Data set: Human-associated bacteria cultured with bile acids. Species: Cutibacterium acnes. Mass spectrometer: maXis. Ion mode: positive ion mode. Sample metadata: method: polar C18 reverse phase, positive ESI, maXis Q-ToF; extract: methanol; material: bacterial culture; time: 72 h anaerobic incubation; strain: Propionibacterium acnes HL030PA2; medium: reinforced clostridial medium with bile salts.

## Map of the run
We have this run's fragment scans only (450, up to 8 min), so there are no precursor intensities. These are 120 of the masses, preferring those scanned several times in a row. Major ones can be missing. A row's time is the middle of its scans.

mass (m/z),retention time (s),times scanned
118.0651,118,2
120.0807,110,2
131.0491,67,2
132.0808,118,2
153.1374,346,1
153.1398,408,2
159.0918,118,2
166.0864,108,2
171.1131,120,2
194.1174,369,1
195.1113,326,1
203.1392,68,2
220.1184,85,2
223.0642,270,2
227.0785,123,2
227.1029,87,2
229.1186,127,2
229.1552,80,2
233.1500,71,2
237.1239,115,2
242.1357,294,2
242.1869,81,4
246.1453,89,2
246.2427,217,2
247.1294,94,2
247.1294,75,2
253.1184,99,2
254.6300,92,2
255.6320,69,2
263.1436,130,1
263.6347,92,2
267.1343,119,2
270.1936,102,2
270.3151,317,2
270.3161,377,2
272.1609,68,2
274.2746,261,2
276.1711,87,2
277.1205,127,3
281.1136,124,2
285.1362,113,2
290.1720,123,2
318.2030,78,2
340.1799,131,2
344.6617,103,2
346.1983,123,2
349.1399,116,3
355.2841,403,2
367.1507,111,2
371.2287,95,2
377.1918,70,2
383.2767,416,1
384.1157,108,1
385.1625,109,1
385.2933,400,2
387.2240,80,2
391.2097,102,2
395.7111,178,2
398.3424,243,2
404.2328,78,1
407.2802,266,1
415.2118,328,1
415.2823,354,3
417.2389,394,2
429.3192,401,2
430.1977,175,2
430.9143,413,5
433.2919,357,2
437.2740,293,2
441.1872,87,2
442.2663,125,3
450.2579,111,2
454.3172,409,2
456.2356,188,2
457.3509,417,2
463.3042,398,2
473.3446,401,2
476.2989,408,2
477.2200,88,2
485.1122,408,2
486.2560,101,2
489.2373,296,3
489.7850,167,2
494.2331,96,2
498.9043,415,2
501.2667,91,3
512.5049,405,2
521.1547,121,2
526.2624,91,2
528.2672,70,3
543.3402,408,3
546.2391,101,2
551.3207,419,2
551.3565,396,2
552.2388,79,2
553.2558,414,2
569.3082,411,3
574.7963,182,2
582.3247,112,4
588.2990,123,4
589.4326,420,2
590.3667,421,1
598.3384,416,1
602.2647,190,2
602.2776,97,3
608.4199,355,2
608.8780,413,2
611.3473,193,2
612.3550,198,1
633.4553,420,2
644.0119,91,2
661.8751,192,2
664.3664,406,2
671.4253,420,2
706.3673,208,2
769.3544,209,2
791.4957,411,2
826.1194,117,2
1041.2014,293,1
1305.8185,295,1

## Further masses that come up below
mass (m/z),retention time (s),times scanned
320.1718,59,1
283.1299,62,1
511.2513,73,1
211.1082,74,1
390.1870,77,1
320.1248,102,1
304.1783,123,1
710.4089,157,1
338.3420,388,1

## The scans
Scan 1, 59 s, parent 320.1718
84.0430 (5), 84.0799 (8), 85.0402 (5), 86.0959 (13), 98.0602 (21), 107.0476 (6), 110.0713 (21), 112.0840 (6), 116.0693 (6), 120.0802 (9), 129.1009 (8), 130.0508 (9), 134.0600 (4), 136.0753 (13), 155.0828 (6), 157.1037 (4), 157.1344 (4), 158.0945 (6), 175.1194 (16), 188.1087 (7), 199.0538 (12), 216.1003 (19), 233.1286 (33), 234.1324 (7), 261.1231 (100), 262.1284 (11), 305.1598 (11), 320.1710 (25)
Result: Tentatively N=C(N)NCCCC1NC(=O)C(Cc2ccc(O)cc2)NC1=O or a related isomer (C15H21N5O3, [M+H]+).
Peak assignments:
- 320.1710 = C15H22N5O3+ (precursor)
- 261.1231 = C14H17N2O3+
- 233.1286 = C13H17N2O2+
- 216.1003 = C11H12N4O+•
- 175.1194 = C6H15N4O2+
- 157.1344 = C8H17N2O+
- 136.0753 = C8H10NO+
- 134.0600 = C8H8NO+
- 130.0508 = C5H8NO3+
- 120.0802 = C8H10N+
- 110.0713 = C5H8N3+
- 98.0602 = C5H8NO+
- 86.0959 = C5H12N+
- 85.0402 = C3H5N2O+
- 84.0799 = C5H10N+

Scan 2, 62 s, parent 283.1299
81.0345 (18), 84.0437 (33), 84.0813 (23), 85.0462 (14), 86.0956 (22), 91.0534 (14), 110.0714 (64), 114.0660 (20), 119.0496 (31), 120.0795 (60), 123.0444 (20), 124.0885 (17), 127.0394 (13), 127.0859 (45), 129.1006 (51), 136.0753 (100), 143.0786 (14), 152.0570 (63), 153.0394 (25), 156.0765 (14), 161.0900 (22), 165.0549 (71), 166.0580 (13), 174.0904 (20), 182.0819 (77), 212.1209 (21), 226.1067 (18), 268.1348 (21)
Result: Tentatively Thr-Tyr, CC(O)C(N)C(=O)NC(Cc1ccc(O)cc1)C(=O)O or a related isomer (C13H18N2O5, [M+H]+).

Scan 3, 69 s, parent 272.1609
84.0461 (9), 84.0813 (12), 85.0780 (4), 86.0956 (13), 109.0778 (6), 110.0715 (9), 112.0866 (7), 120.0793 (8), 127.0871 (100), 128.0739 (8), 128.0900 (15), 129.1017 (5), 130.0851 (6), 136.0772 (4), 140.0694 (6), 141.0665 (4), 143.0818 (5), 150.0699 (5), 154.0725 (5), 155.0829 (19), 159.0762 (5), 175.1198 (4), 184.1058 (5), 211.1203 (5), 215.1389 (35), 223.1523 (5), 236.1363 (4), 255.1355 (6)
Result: Tentatively Gly-Pro-Val, CC(C)C(NC(=O)C1CCCN1C(=O)CN)C(=O)O or a related isomer (C12H21N3O4, [M+H]+).
Peak assignments:
- 215.1389 = C10H19N2O3+
- 159.0762 = C6H11N2O3+
- 143.0818 = C6H11N2O2+
- 141.0665 = C6H9N2O2+
- 129.1017 = C6H13N2O+
- 127.0871 = C6H11N2O+
- 112.0866 = C5H10N3+
- 110.0715 = C5H8N3+
- 86.0956 = C5H12N+
- 84.0813 = C5H10N+

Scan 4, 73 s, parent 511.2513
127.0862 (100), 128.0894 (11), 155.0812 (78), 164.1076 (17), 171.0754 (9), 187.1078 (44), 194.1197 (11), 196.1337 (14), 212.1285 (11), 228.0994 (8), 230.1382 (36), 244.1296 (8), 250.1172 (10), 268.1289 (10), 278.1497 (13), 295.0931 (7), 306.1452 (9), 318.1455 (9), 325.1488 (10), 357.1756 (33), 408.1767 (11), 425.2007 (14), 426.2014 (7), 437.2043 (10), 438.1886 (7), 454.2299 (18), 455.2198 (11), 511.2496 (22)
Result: Tentatively CC(NC(=O)C1CCCN1C(=O)CNC(=O)C1CC(O)CN1C(=O)C1CCCN1C(=O)CN)C(=O)O or a related isomer (C22H34N6O8, [M+H]+). Likely class: Polypeptides.
Peak assignments:
- 511.2496 = C22H35N6O8+ (precursor)
- 454.2299 = C20H32N5O7+
- 438.1886 = C20H28N3O8+
- 437.2043 = C20H29N4O7+
- 425.2007 = C19H29N4O7+
- 408.1767 = C19H26N3O7+
- 357.1756 = C15H25N4O6+
- 325.1488 = C14H21N4O5+
- 318.1455 = C16H20N3O4+
- 306.1452 = C15H20N3O4+
- 295.0931 = C13H15N2O6+
- 278.1497 = C14H20N3O3+
- 268.1289 = C12H18N3O4+
- 244.1296 = C10H18N3O4+
- 230.1382 = C11H20NO4+
- 212.1285 = C11H18NO3+
- 196.1337 = C11H18NO2+
- 187.1078 = C8H15N2O3+
- 164.1076 = C10H14NO+
- 155.0812 = C7H11N2O2+
- 127.0862 = C6H11N2O+

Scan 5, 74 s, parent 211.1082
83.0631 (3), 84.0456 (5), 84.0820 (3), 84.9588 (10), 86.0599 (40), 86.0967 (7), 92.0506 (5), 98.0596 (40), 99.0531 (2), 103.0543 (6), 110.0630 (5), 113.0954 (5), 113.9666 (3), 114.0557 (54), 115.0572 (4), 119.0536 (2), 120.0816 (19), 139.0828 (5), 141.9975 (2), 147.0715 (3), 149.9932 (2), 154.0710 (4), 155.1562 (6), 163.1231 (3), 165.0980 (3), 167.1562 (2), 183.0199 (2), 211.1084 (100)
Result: Tentatively Cyclic-Pro-hyp, O=C1C2CC(O)CN2C(=O)C2CCCN12 or a related isomer (C10H14N2O3, [M+H]+). Likely class: Carboxylic acids and derivatives.
Peak assignments:
- 211.1084 = C10H15N2O3+ (precursor)
- 120.0816 = C8H10N+
- 114.0557 = C5H8NO2+
- 113.0954 = C7H13O+
- 103.0543 = C8H7+
- 98.0596 = C5H8NO+
- 86.0967 = C5H12N+
- 86.0599 = C4H8NO+

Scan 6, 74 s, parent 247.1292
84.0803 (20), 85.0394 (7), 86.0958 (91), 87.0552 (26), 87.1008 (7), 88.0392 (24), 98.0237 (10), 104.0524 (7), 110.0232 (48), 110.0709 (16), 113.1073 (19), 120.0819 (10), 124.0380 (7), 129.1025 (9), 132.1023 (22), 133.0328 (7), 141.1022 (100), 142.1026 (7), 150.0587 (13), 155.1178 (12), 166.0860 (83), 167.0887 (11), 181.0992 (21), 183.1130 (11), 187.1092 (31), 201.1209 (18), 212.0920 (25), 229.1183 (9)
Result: [M+H]+ of C10H18N2O5. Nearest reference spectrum aspartylleucine, CC(C)CC(NC(=O)C(N)CC(=O)O)C(=O)O; the fit is partial, so an isomer is as likely. Belongs to Carboxylic acids and derivatives.
Peak assignments:
- 229.1183 = C10H17N2O4+
- 212.0920 = C10H14NO4+
- 183.1130 = C9H15N2O2+
- 166.0860 = C9H12NO2+
- 155.1178 = C8H15N2O+
- 141.1022 = C7H13N2O+
- 132.1023 = C6H14NO2+
- 129.1025 = C6H13N2O+
- 113.1073 = C6H13N2+
- 110.0232 = C5H4NO2+
- 98.0237 = C4H4NO2+
- 88.0392 = C3H6NO2+
- 87.0552 = C3H7N2O+
- 86.0958 = C5H12N+
- 85.0394 = C3H5N2O+
- 84.0803 = C5H10N+

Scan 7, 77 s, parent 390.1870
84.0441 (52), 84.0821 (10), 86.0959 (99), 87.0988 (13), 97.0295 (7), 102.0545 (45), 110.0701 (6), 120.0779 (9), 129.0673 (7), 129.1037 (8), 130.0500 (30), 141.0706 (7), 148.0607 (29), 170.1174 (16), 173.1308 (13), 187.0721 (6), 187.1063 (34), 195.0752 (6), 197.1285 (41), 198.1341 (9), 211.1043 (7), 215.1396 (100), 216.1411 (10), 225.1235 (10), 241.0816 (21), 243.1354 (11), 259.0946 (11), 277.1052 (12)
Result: Tentatively Glu-Leu-Glu, CC(C)CC(NC(=O)C(N)CCC(=O)O)C(=O)NC(CCC(=O)O)C(=O)O or a related isomer (C16H27N3O8, [M+H]+). Likely class: Polypeptides.
Peak assignments:
- 277.1052 = C13H15N3O4+•
- 259.0946 = C13H13N3O3+•
- 243.1354 = C14H17N3O+•
- 241.0816 = C10H13N2O5+
- 225.1235 = C11H17N2O3+
- 215.1396 = C10H19N2O3+
- 197.1285 = C10H17N2O2+
- 195.0752 = C9H11N2O3+
- 187.0721 = C7H11N2O4+
- 170.1174 = C9H16NO2+
- 148.0607 = C5H10NO4+
- 141.0706 = C11H9+
- 130.0500 = C5H8NO3+
- 102.0545 = C4H8NO2+
- 86.0959 = C5H12N+
- 84.0441 = C4H6NO+

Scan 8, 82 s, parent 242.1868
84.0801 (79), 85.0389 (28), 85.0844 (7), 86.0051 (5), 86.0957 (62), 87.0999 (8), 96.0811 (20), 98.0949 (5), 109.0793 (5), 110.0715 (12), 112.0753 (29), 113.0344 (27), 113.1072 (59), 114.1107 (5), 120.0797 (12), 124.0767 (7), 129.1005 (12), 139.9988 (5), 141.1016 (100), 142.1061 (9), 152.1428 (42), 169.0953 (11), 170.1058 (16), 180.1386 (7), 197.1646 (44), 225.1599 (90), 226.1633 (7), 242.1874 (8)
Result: C12H24N3O2+; most likely C12H23N3O2 as [M+H]+. No structure assigned. Likely class: Carboxylic acids and derivatives.
Candidates for C12H23N3O2 [M+H]+, with the chance of each:
- 3-(4-aminobutyl)-6-(2-methylpropyl)piperazine-2,5-dione, CC(C)CC1NC(=O)C(CCCCN)NC1=O (0.27)
- 3-(4-aminobutyl)-6-[(2S)-butan-2-yl]piperazine-2,5-dione, CCC(C)C1NC(=O)C(CCCCN)NC1=O (in silico) (0.08)
- other (0.65)
Peak assignments:
- 242.1874 = C12H24N3O2+ (precursor)
- 225.1599 = C12H21N2O2+
- 197.1646 = C11H21N2O+
- 180.1386 = C11H18NO+
- 152.1428 = C10H18N+
- 141.1016 = C7H13N2O+
- 113.1072 = C6H13N2+
- 113.0344 = C4H5N2O2+
- 112.0753 = C6H10NO+
- 110.0715 = C5H8N3+
- 96.0811 = C6H10N+
- 86.0957 = C5H12N+
- 85.0389 = C3H5N2O+
- 84.0801 = C5H10N+

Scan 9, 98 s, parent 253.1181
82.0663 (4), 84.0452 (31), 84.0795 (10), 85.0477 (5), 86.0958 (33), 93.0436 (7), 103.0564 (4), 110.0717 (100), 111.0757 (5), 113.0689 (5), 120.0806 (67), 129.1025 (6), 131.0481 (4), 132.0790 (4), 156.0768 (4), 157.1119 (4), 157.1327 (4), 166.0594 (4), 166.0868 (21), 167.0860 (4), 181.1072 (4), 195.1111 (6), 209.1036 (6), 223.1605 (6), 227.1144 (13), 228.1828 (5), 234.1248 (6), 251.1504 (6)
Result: [M+H]+ of C12H16N2O4; probably Ser-phe, NC(CO)C(=O)NC(Cc1ccccc1)C(=O)O or a near isomer. Likely class: Carboxylic acids and derivatives.
Candidates for C12H16N2O4 [M+H]+, with the chance of each:
- Ser-phe, NC(CO)C(=O)NC(Cc1ccccc1)C(=O)O (0.28)
- H-Phe-Ser-OH, NC(Cc1ccccc1)C(=O)NC(CO)C(=O)O (0.05)
- other (0.67)
Peak assignments:
- 227.1144 = C11H17NO4+•
- 166.0868 = C9H12NO2+
- 129.1025 = C6H13N2O+
- 120.0806 = C8H10N+
- 86.0958 = C5H12N+
- 84.0452 = C4H6NO+

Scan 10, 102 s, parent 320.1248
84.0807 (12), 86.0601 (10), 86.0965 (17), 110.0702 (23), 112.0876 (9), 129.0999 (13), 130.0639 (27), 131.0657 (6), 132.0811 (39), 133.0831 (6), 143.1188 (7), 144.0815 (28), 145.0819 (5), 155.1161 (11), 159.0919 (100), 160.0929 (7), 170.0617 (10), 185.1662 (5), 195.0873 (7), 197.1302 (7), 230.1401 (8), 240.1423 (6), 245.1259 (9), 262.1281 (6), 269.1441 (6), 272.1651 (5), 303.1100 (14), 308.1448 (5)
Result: [M+H]+ of C15H17N3O5; probably Tryptophyl-Aspartate, NC(Cc1c[nH]c2ccccc12)C(=O)NC(CC(=O)O)C(=O)O or a near isomer. Likely class: Carboxylic acids and derivatives.
Peak assignments:
- 159.0919 = C10H11N2+
- 144.0815 = C10H10N+
- 132.0811 = C9H10N+
- 112.0876 = C5H10N3+
- 86.0965 = C5H12N+
- 86.0601 = C4H8NO+
- 84.0807 = C5H10N+

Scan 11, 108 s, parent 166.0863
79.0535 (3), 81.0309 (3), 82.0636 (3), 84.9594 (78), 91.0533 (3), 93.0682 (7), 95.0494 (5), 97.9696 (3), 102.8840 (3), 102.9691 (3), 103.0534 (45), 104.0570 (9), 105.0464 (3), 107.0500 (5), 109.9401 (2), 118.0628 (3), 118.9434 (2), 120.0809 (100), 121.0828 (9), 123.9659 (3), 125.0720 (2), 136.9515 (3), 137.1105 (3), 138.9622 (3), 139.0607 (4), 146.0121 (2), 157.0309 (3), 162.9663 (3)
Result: Tentatively Phenylalanine, NC(Cc1ccccc1)C(=O)O (C9H11NO2, [M+H]+).
Candidates for C9H11NO2 [M+H]+, with the chance of each:
- Phenylalanine, NC(Cc1ccccc1)C(=O)O (0.59)
- other (0.41)
Peak assignments:
- 120.0809 = C8H10N+
- 107.0500 = C7H7O+
- 103.0534 = C8H7+
- 95.0494 = C6H7O+

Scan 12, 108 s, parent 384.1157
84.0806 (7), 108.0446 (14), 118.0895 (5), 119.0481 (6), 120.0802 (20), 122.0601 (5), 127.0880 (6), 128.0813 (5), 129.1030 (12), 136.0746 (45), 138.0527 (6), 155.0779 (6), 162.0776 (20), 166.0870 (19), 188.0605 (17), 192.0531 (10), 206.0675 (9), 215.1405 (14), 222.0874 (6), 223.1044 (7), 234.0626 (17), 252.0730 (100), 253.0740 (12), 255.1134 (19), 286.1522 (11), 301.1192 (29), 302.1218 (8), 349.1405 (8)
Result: [M+H]+ of C14H17N5O8, probably S-N6-succinyladenosine, O=C(O)CC(Nc1ncnc2c1ncn2C1OC(CO)C(O)C1O)C(=O)O.
Candidates for C14H17N5O8 [M+H]+, with the chance of each:
- S-N6-succinyladenosine, O=C(O)CC(Nc1ncnc2c1ncn2C1OC(CO)C(O)C1O)C(=O)O (0.76)
- other (0.24)
Peak assignments:
- 252.0730 = C9H10N5O4+
- 234.0626 = C9H8N5O3+
- 222.0874 = C10H12N3O3+
- 206.0675 = C8H8N5O2+
- 192.0531 = C9H8N2O3+•
- 166.0870 = C9H12NO2+
- 162.0776 = C7H8N5+
- 136.0746 = C6H8N4+•
- 129.1030 = C6H13N2O+
- 128.0813 = C5H10N3O+
- 122.0601 = C7H8NO+
- 120.0802 = C8H10N+
- 108.0446 = C6H6NO+
- 84.0806 = C5H10N+

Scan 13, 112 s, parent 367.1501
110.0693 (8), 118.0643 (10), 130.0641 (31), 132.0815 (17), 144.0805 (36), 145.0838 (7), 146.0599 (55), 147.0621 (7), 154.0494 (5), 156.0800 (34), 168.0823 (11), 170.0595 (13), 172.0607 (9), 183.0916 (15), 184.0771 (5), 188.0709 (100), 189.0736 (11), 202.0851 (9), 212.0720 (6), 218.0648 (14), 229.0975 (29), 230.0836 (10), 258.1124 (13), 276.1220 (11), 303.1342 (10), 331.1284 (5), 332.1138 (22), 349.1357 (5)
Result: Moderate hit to 1-beta-D-Glucopyranosyl-L-tryptophan, NC(Cc1cn(C2OC(CO)C(O)C(O)C2O)c2ccccc12)C(=O)O; C17H22N2O7 as [M+H]+. The formula is firmer than the structure. (Nucleosides, nucleotides, and analogues > Nucleoside and nucleotide analogues).
Peak assignments:
- 332.1138 = C17H18NO6+
- 303.1342 = C16H19N2O4+
- 276.1220 = C15H18NO4+
- 258.1124 = C15H16NO3+
- 230.0836 = C16H10N2+•
- 229.0975 = C13H13N2O2+
- 218.0648 = C8H12NO6+
- 202.0851 = C12H12NO2+
- 188.0709 = C11H10NO2+
- 183.0916 = C12H11N2+
- 172.0607 = C7H10NO4+
- 170.0595 = C11H8NO+
- 156.0800 = C11H10N+
- 154.0494 = C7H8NO3+
- 146.0599 = C9H8NO+
- 144.0805 = C10H10N+
- 132.0815 = C9H10N+
- 130.0641 = C9H8N+
- 118.0643 = C8H8N+

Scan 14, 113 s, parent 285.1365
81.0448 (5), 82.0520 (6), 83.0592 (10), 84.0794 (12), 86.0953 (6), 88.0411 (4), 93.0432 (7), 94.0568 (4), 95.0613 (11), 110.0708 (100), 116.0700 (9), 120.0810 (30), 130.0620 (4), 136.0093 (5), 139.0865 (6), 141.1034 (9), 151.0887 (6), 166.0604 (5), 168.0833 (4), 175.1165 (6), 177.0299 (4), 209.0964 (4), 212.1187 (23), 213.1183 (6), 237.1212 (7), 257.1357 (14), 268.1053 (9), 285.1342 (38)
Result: Tentatively CYCLO(-HIS-PHE), O=C1NC(Cc2cnc[nH]2)C(=O)NC1Cc1ccccc1 or a related isomer (C15H16N4O2, [M+H]+). Likely class: Carboxylic acids and derivatives.
Peak assignments:
- 285.1342 = C15H17N4O2+ (precursor)
- 212.1187 = C13H14N3+
- 166.0604 = C7H8N3O2+
- 139.0865 = C7H11N2O+
- 130.0620 = C4H8N3O2+
- 120.0810 = C8H10N+
- 116.0700 = C5H10NO2+
- 110.0708 = C5H8N3+
- 95.0613 = C5H7N2+
- 81.0448 = C4H5N2+

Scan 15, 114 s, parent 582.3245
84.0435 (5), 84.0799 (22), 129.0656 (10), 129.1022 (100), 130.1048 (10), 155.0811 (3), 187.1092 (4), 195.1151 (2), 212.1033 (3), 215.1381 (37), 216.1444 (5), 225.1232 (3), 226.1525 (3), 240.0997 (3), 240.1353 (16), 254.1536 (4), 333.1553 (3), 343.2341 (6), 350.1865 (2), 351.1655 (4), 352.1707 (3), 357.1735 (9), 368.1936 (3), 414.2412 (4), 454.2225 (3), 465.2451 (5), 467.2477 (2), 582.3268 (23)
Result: C26H44N7O8+; most likely C26H43N7O8 as [M+H]+. No structure assigned. Likely class: Polypeptides.
Peak assignments:
- 582.3268 = C26H44N7O8+ (precursor)
- 465.2451 = C21H33N6O6+
- 357.1735 = C10H25N6O8+
- 351.1655 = C16H23N4O5+
- 343.2341 = C16H31N4O4+
- 215.1381 = C10H19N2O3+
- 129.1022 = C6H13N2O+
- 129.0656 = C5H9N2O2+
- 84.0799 = C5H10N+
- 84.0435 = C4H6NO+

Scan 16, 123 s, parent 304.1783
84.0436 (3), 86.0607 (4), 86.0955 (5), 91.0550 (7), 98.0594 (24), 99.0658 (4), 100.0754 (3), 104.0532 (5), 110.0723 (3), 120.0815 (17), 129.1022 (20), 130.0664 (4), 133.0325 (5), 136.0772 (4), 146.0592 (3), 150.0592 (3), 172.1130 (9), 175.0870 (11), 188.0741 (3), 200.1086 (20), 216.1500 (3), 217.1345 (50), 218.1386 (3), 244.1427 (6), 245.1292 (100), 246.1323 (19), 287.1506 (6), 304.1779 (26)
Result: [M+H]+ of C15H21N5O2; probably N=C(N)NCCCC1NC(=O)C(Cc2ccccc2)NC1=O or a near isomer. Likely class: Carboxylic acids and derivatives.
Peak assignments:
- 304.1779 = C15H22N5O2+ (precursor)
- 287.1506 = C15H19N4O2+
- 245.1292 = C14H17N2O2+
- 217.1345 = C13H17N2O+
- 175.0870 = C10H11N2O+
- 172.1130 = C12H14N+
- 129.1022 = C6H13N2O+
- 120.0815 = C8H10N+
- 98.0594 = C5H8NO+
- 91.0550 = C7H7+
- 86.0955 = C5H12N+

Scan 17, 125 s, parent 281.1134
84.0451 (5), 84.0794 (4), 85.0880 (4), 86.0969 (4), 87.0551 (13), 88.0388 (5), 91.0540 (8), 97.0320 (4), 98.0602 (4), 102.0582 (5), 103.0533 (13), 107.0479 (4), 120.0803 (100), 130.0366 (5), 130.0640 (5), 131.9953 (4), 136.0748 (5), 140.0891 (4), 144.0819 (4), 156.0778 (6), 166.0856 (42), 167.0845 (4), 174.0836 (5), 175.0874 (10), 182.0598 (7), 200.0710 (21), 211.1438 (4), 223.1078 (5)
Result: [M+H]+ of C13H16N2O5; probably Asp-Phe, NC(CC(=O)O)C(=O)NC(Cc1ccccc1)C(=O)O or a near isomer.
Peak assignments:
- 223.1078 = C11H15N2O3+
- 200.0710 = C12H10NO2+
- 182.0598 = C12H8NO+
- 175.0874 = C10H11N2O+
- 166.0856 = C9H12NO2+
- 136.0748 = C8H10NO+
- 120.0803 = C8H10N+
- 103.0533 = C8H7+
- 91.0540 = C7H7+
- 88.0388 = C3H6NO2+
- 87.0551 = C3H7N2O+
- 84.0451 = C4H6NO+

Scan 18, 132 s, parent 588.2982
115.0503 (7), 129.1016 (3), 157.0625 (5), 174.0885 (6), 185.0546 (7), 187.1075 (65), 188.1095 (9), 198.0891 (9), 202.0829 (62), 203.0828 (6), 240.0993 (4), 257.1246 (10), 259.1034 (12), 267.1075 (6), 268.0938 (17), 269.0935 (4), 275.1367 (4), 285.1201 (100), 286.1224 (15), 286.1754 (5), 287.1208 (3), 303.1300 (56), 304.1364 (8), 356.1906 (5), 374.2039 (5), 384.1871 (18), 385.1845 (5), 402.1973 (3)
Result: C24H42N7O10+; most likely C24H41N7O10 as [M+H]+. No structure assigned. Likely class: Carboxylic acids and derivatives.
Peak assignments:
- 286.1754 = C13H24N3O4+
- 285.1201 = C11H17N4O5+
- 269.0935 = C15H13N2O3+
- 187.1075 = C8H15N2O3+
- 115.0503 = C4H7N2O2+

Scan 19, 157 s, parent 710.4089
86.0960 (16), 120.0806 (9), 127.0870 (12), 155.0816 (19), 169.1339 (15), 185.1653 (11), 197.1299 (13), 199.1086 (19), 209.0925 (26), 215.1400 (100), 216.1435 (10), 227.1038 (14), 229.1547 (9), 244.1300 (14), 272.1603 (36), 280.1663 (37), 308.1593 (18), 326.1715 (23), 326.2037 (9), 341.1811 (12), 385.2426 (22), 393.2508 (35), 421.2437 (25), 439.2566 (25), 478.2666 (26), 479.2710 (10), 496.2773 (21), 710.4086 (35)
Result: Tentatively CC(C)CC(NC(=O)C(NC(=O)C1CCCN1C(=O)C(N)CCC(=O)O)C(C)C)C(=O)NCC(=O)N1CCCC1C(=O)NC(C(=O)O)C(C)C or a related isomer (C33H55N7O10, [M+H]+). Likely class: Polypeptides.
Peak assignments:
- 710.4086 = C33H56N7O10+ (precursor)
- 496.2773 = C23H38N5O7+
- 393.2508 = C20H33N4O4+
- 326.2037 = C11H28N5O6+
- 280.1663 = C14H22N3O3+
- 229.1547 = C11H21N2O3+
- 215.1400 = C10H19N2O3+
- 209.0925 = C10H13N2O3+
- 199.1086 = C9H15N2O3+
- 185.1653 = C10H21N2O+
- 169.1339 = C9H17N2O+
- 155.0816 = C7H11N2O2+
- 127.0870 = C6H11N2O+
- 120.0806 = C8H10N+
- 86.0960 = C5H12N+

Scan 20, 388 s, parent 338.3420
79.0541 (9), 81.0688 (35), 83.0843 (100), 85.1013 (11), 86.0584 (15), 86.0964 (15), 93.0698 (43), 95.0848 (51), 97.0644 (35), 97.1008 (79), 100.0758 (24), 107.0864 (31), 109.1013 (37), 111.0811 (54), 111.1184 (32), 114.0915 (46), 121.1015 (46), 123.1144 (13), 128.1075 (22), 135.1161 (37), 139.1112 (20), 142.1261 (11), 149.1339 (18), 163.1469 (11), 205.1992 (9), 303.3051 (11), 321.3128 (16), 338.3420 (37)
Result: A weak lead: FA 22:1 amide, C22H43NO, [M+H]+.
Peak assignments:
- 338.3420 = C22H44NO+ (precursor)
- 303.3051 = C22H39+
- 139.1112 = C9H15O+
- 135.1161 = C10H15+
- 128.1075 = C7H14NO+
- 121.1015 = C9H13+
- 114.0915 = C6H12NO+
- 111.0811 = C7H11O+
- 109.1013 = C8H13+
- 107.0864 = C8H11+
- 100.0758 = C5H10NO+
- 97.1008 = C7H13+
- 97.0644 = C6H9O+
- 95.0848 = C7H11+
- 93.0698 = C7H9+
- 86.0964 = C5H12N+
- 85.1013 = C6H13+
- 79.0541 = C6H7+

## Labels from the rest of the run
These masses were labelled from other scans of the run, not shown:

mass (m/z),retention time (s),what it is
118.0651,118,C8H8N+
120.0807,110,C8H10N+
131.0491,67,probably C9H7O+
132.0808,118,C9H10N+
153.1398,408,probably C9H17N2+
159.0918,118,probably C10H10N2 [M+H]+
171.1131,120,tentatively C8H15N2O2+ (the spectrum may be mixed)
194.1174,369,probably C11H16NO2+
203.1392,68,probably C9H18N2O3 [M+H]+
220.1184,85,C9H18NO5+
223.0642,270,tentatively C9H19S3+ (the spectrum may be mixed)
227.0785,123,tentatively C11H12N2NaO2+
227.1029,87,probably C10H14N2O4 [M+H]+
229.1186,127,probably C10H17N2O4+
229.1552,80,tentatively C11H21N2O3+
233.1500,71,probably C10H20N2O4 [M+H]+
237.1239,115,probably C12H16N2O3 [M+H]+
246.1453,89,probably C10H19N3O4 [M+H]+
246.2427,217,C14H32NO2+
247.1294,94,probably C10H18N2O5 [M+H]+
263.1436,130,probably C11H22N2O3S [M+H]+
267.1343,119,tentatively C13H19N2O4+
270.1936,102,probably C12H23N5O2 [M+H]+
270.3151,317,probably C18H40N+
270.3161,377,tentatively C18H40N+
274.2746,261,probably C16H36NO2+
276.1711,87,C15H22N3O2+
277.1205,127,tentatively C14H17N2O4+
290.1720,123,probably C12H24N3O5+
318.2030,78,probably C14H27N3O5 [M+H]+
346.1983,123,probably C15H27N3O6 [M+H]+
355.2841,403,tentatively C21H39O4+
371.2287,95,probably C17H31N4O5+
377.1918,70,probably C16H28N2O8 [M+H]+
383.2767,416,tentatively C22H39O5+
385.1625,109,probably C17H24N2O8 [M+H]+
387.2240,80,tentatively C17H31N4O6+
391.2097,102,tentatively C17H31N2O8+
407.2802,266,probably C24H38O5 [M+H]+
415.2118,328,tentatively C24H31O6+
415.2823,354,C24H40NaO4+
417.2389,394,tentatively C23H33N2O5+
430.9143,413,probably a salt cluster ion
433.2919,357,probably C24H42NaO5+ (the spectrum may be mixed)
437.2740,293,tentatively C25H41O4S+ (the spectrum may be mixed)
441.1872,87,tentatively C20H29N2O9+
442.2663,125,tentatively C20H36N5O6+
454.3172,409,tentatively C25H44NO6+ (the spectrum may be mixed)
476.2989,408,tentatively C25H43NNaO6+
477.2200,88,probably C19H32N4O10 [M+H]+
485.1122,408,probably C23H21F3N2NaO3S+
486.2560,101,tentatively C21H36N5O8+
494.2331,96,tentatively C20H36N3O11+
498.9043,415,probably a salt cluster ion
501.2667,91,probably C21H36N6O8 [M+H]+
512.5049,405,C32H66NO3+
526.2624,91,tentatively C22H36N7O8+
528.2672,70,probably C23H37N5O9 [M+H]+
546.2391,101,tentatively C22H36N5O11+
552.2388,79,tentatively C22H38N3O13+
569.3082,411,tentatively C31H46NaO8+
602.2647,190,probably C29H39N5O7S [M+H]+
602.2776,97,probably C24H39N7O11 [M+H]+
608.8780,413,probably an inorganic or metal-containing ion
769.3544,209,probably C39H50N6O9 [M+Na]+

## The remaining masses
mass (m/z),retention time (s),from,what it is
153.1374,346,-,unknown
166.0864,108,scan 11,"tentatively Phenylalanine, C9H11NO2 [M+H]+"
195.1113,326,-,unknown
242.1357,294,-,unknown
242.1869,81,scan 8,probably C12H23N3O2 [M+H]+
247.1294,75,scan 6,"tentatively aspartylleucine or an isomer, C10H18N2O5 [M+H]+"
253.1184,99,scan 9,"likely Ser-phe or an isomer, C12H16N2O4 [M+H]+"
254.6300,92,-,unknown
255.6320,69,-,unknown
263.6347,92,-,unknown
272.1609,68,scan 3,"tentatively Gly-Pro-Val or an isomer, C12H21N3O4 [M+H]+"
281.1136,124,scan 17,"likely Asp-Phe or an isomer, C13H16N2O5 [M+H]+"
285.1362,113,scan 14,"tentatively CYCLO(-HIS-PHE) or an isomer, C15H16N4O2 [M+H]+"
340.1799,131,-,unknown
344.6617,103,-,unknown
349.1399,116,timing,probably [M+H-H2O]+ of the molecule that gives 367.1507 (tentatively 1-beta-D-Glucopyranosyl-L-tryptophan or an isomer)
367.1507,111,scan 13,"tentatively 1-beta-D-Glucopyranosyl-L-tryptophan or an isomer, C17H22N2O7 [M+H]+"
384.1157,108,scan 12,"likely S-N6-succinyladenosine, C14H17N5O8 [M+H]+"
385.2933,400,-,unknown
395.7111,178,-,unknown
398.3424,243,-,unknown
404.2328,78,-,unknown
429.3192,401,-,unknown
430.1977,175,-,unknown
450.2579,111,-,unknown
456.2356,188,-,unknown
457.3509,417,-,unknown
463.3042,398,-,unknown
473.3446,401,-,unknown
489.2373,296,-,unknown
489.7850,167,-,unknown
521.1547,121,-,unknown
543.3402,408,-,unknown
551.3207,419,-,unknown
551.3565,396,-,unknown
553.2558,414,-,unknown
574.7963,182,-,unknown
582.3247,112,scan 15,probably C26H43N7O8 [M+H]+
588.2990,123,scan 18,probably C24H41N7O10 [M+H]+
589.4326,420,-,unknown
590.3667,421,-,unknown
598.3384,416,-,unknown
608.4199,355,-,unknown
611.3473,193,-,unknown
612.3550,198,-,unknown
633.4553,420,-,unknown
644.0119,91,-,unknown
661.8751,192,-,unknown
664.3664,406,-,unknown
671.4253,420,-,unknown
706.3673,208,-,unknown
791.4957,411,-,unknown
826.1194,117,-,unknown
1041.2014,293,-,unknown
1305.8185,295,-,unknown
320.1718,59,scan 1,"tentatively N=C(N)NCCCC1NC(=O)C(Cc2ccc(O)cc2)NC1=O or an isomer, C15H21N5O3 [M+H]+"
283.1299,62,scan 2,"tentatively Thr-Tyr or an isomer, C13H18N2O5 [M+H]+"
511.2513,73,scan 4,"tentatively CC(NC(=O)C1CCCN1C(=O)CNC(=O)C1CC(O)CN1C(=O)C1CCCN1C(=O)CN)C(=O)O or an isomer, C22H34N6O8 [M+H]+"
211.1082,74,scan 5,"tentatively Cyclic-Pro-hyp or an isomer, C10H14N2O3 [M+H]+"
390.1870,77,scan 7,"tentatively Glu-Leu-Glu or an isomer, C16H27N3O8 [M+H]+"
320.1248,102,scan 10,"likely Tryptophyl-Aspartate or an isomer, C15H17N3O5 [M+H]+"
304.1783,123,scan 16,"likely N=C(N)NCCCC1NC(=O)C(Cc2ccccc2)NC1=O or an isomer, C15H21N5O2 [M+H]+"
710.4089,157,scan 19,"tentatively CC(C)CC(NC(=O)C(NC(=O)C1CCCN1C(=O)C(N)CCC(=O)O)C(C)C)C(=O)NCC(=O)N1CCCC1C(=O)NC(C(=O)O)C(C)C or an isomer, C33H55N7O10 [M+H]+"
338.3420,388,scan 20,"tentatively FA 22:1 amide, C22H43NO [M+H]+, usually a lab contaminant"

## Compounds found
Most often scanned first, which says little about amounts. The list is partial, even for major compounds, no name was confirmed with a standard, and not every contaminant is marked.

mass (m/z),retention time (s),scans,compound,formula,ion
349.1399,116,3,tentatively 1-beta-D-Glucopyranosyl-L-tryptophan or an isomer,C17H22N2O7,probably [M+H-H2O]+
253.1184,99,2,likely Ser-phe or an isomer,C12H16N2O4,[M+H]+
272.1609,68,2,tentatively Gly-Pro-Val or an isomer,C12H21N3O4,[M+H]+
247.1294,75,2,tentatively aspartylleucine or an isomer,C10H18N2O5,[M+H]+
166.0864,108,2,tentatively Phenylalanine,C9H11NO2,[M+H]+
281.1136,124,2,likely Asp-Phe or an isomer,C13H16N2O5,[M+H]+
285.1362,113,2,tentatively CYCLO(-HIS-PHE) or an isomer,C15H16N4O2,[M+H]+
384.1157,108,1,likely S-N6-succinyladenosine,C14H17N5O8,[M+H]+
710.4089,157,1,tentatively CC(C)CC(NC(=O)C(NC(=O)C1CCCN1C(=O)C(N)CCC(=O)O)C(C)C)C(=O)NCC(=O)N1CCCC1C(=O)NC(C(=O)O)C(C)C or an isomer,C33H55N7O10,[M+H]+
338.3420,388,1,"tentatively FA 22:1 amide, usually a lab contaminant",C22H43NO,[M+H]+
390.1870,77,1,tentatively Glu-Leu-Glu or an isomer,C16H27N3O8,[M+H]+
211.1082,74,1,tentatively Cyclic-Pro-hyp or an isomer,C10H14N2O3,[M+H]+
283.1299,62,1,tentatively Thr-Tyr or an isomer,C13H18N2O5,[M+H]+
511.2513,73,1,tentatively CC(NC(=O)C1CCCN1C(=O)CNC(=O)C1CC(O)CN1C(=O)C1CCCN1C(=O)CN)C(=O)O or an isomer,C22H34N6O8,[M+H]+
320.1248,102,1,likely Tryptophyl-Aspartate or an isomer,C15H17N3O5,[M+H]+
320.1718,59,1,tentatively N=C(N)NCCCC1NC(=O)C(Cc2ccc(O)cc2)NC1=O or an isomer,C15H21N5O3,[M+H]+
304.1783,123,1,likely N=C(N)NCCCC1NC(=O)C(Cc2ccccc2)NC1=O or an isomer,C15H21N5O2,[M+H]+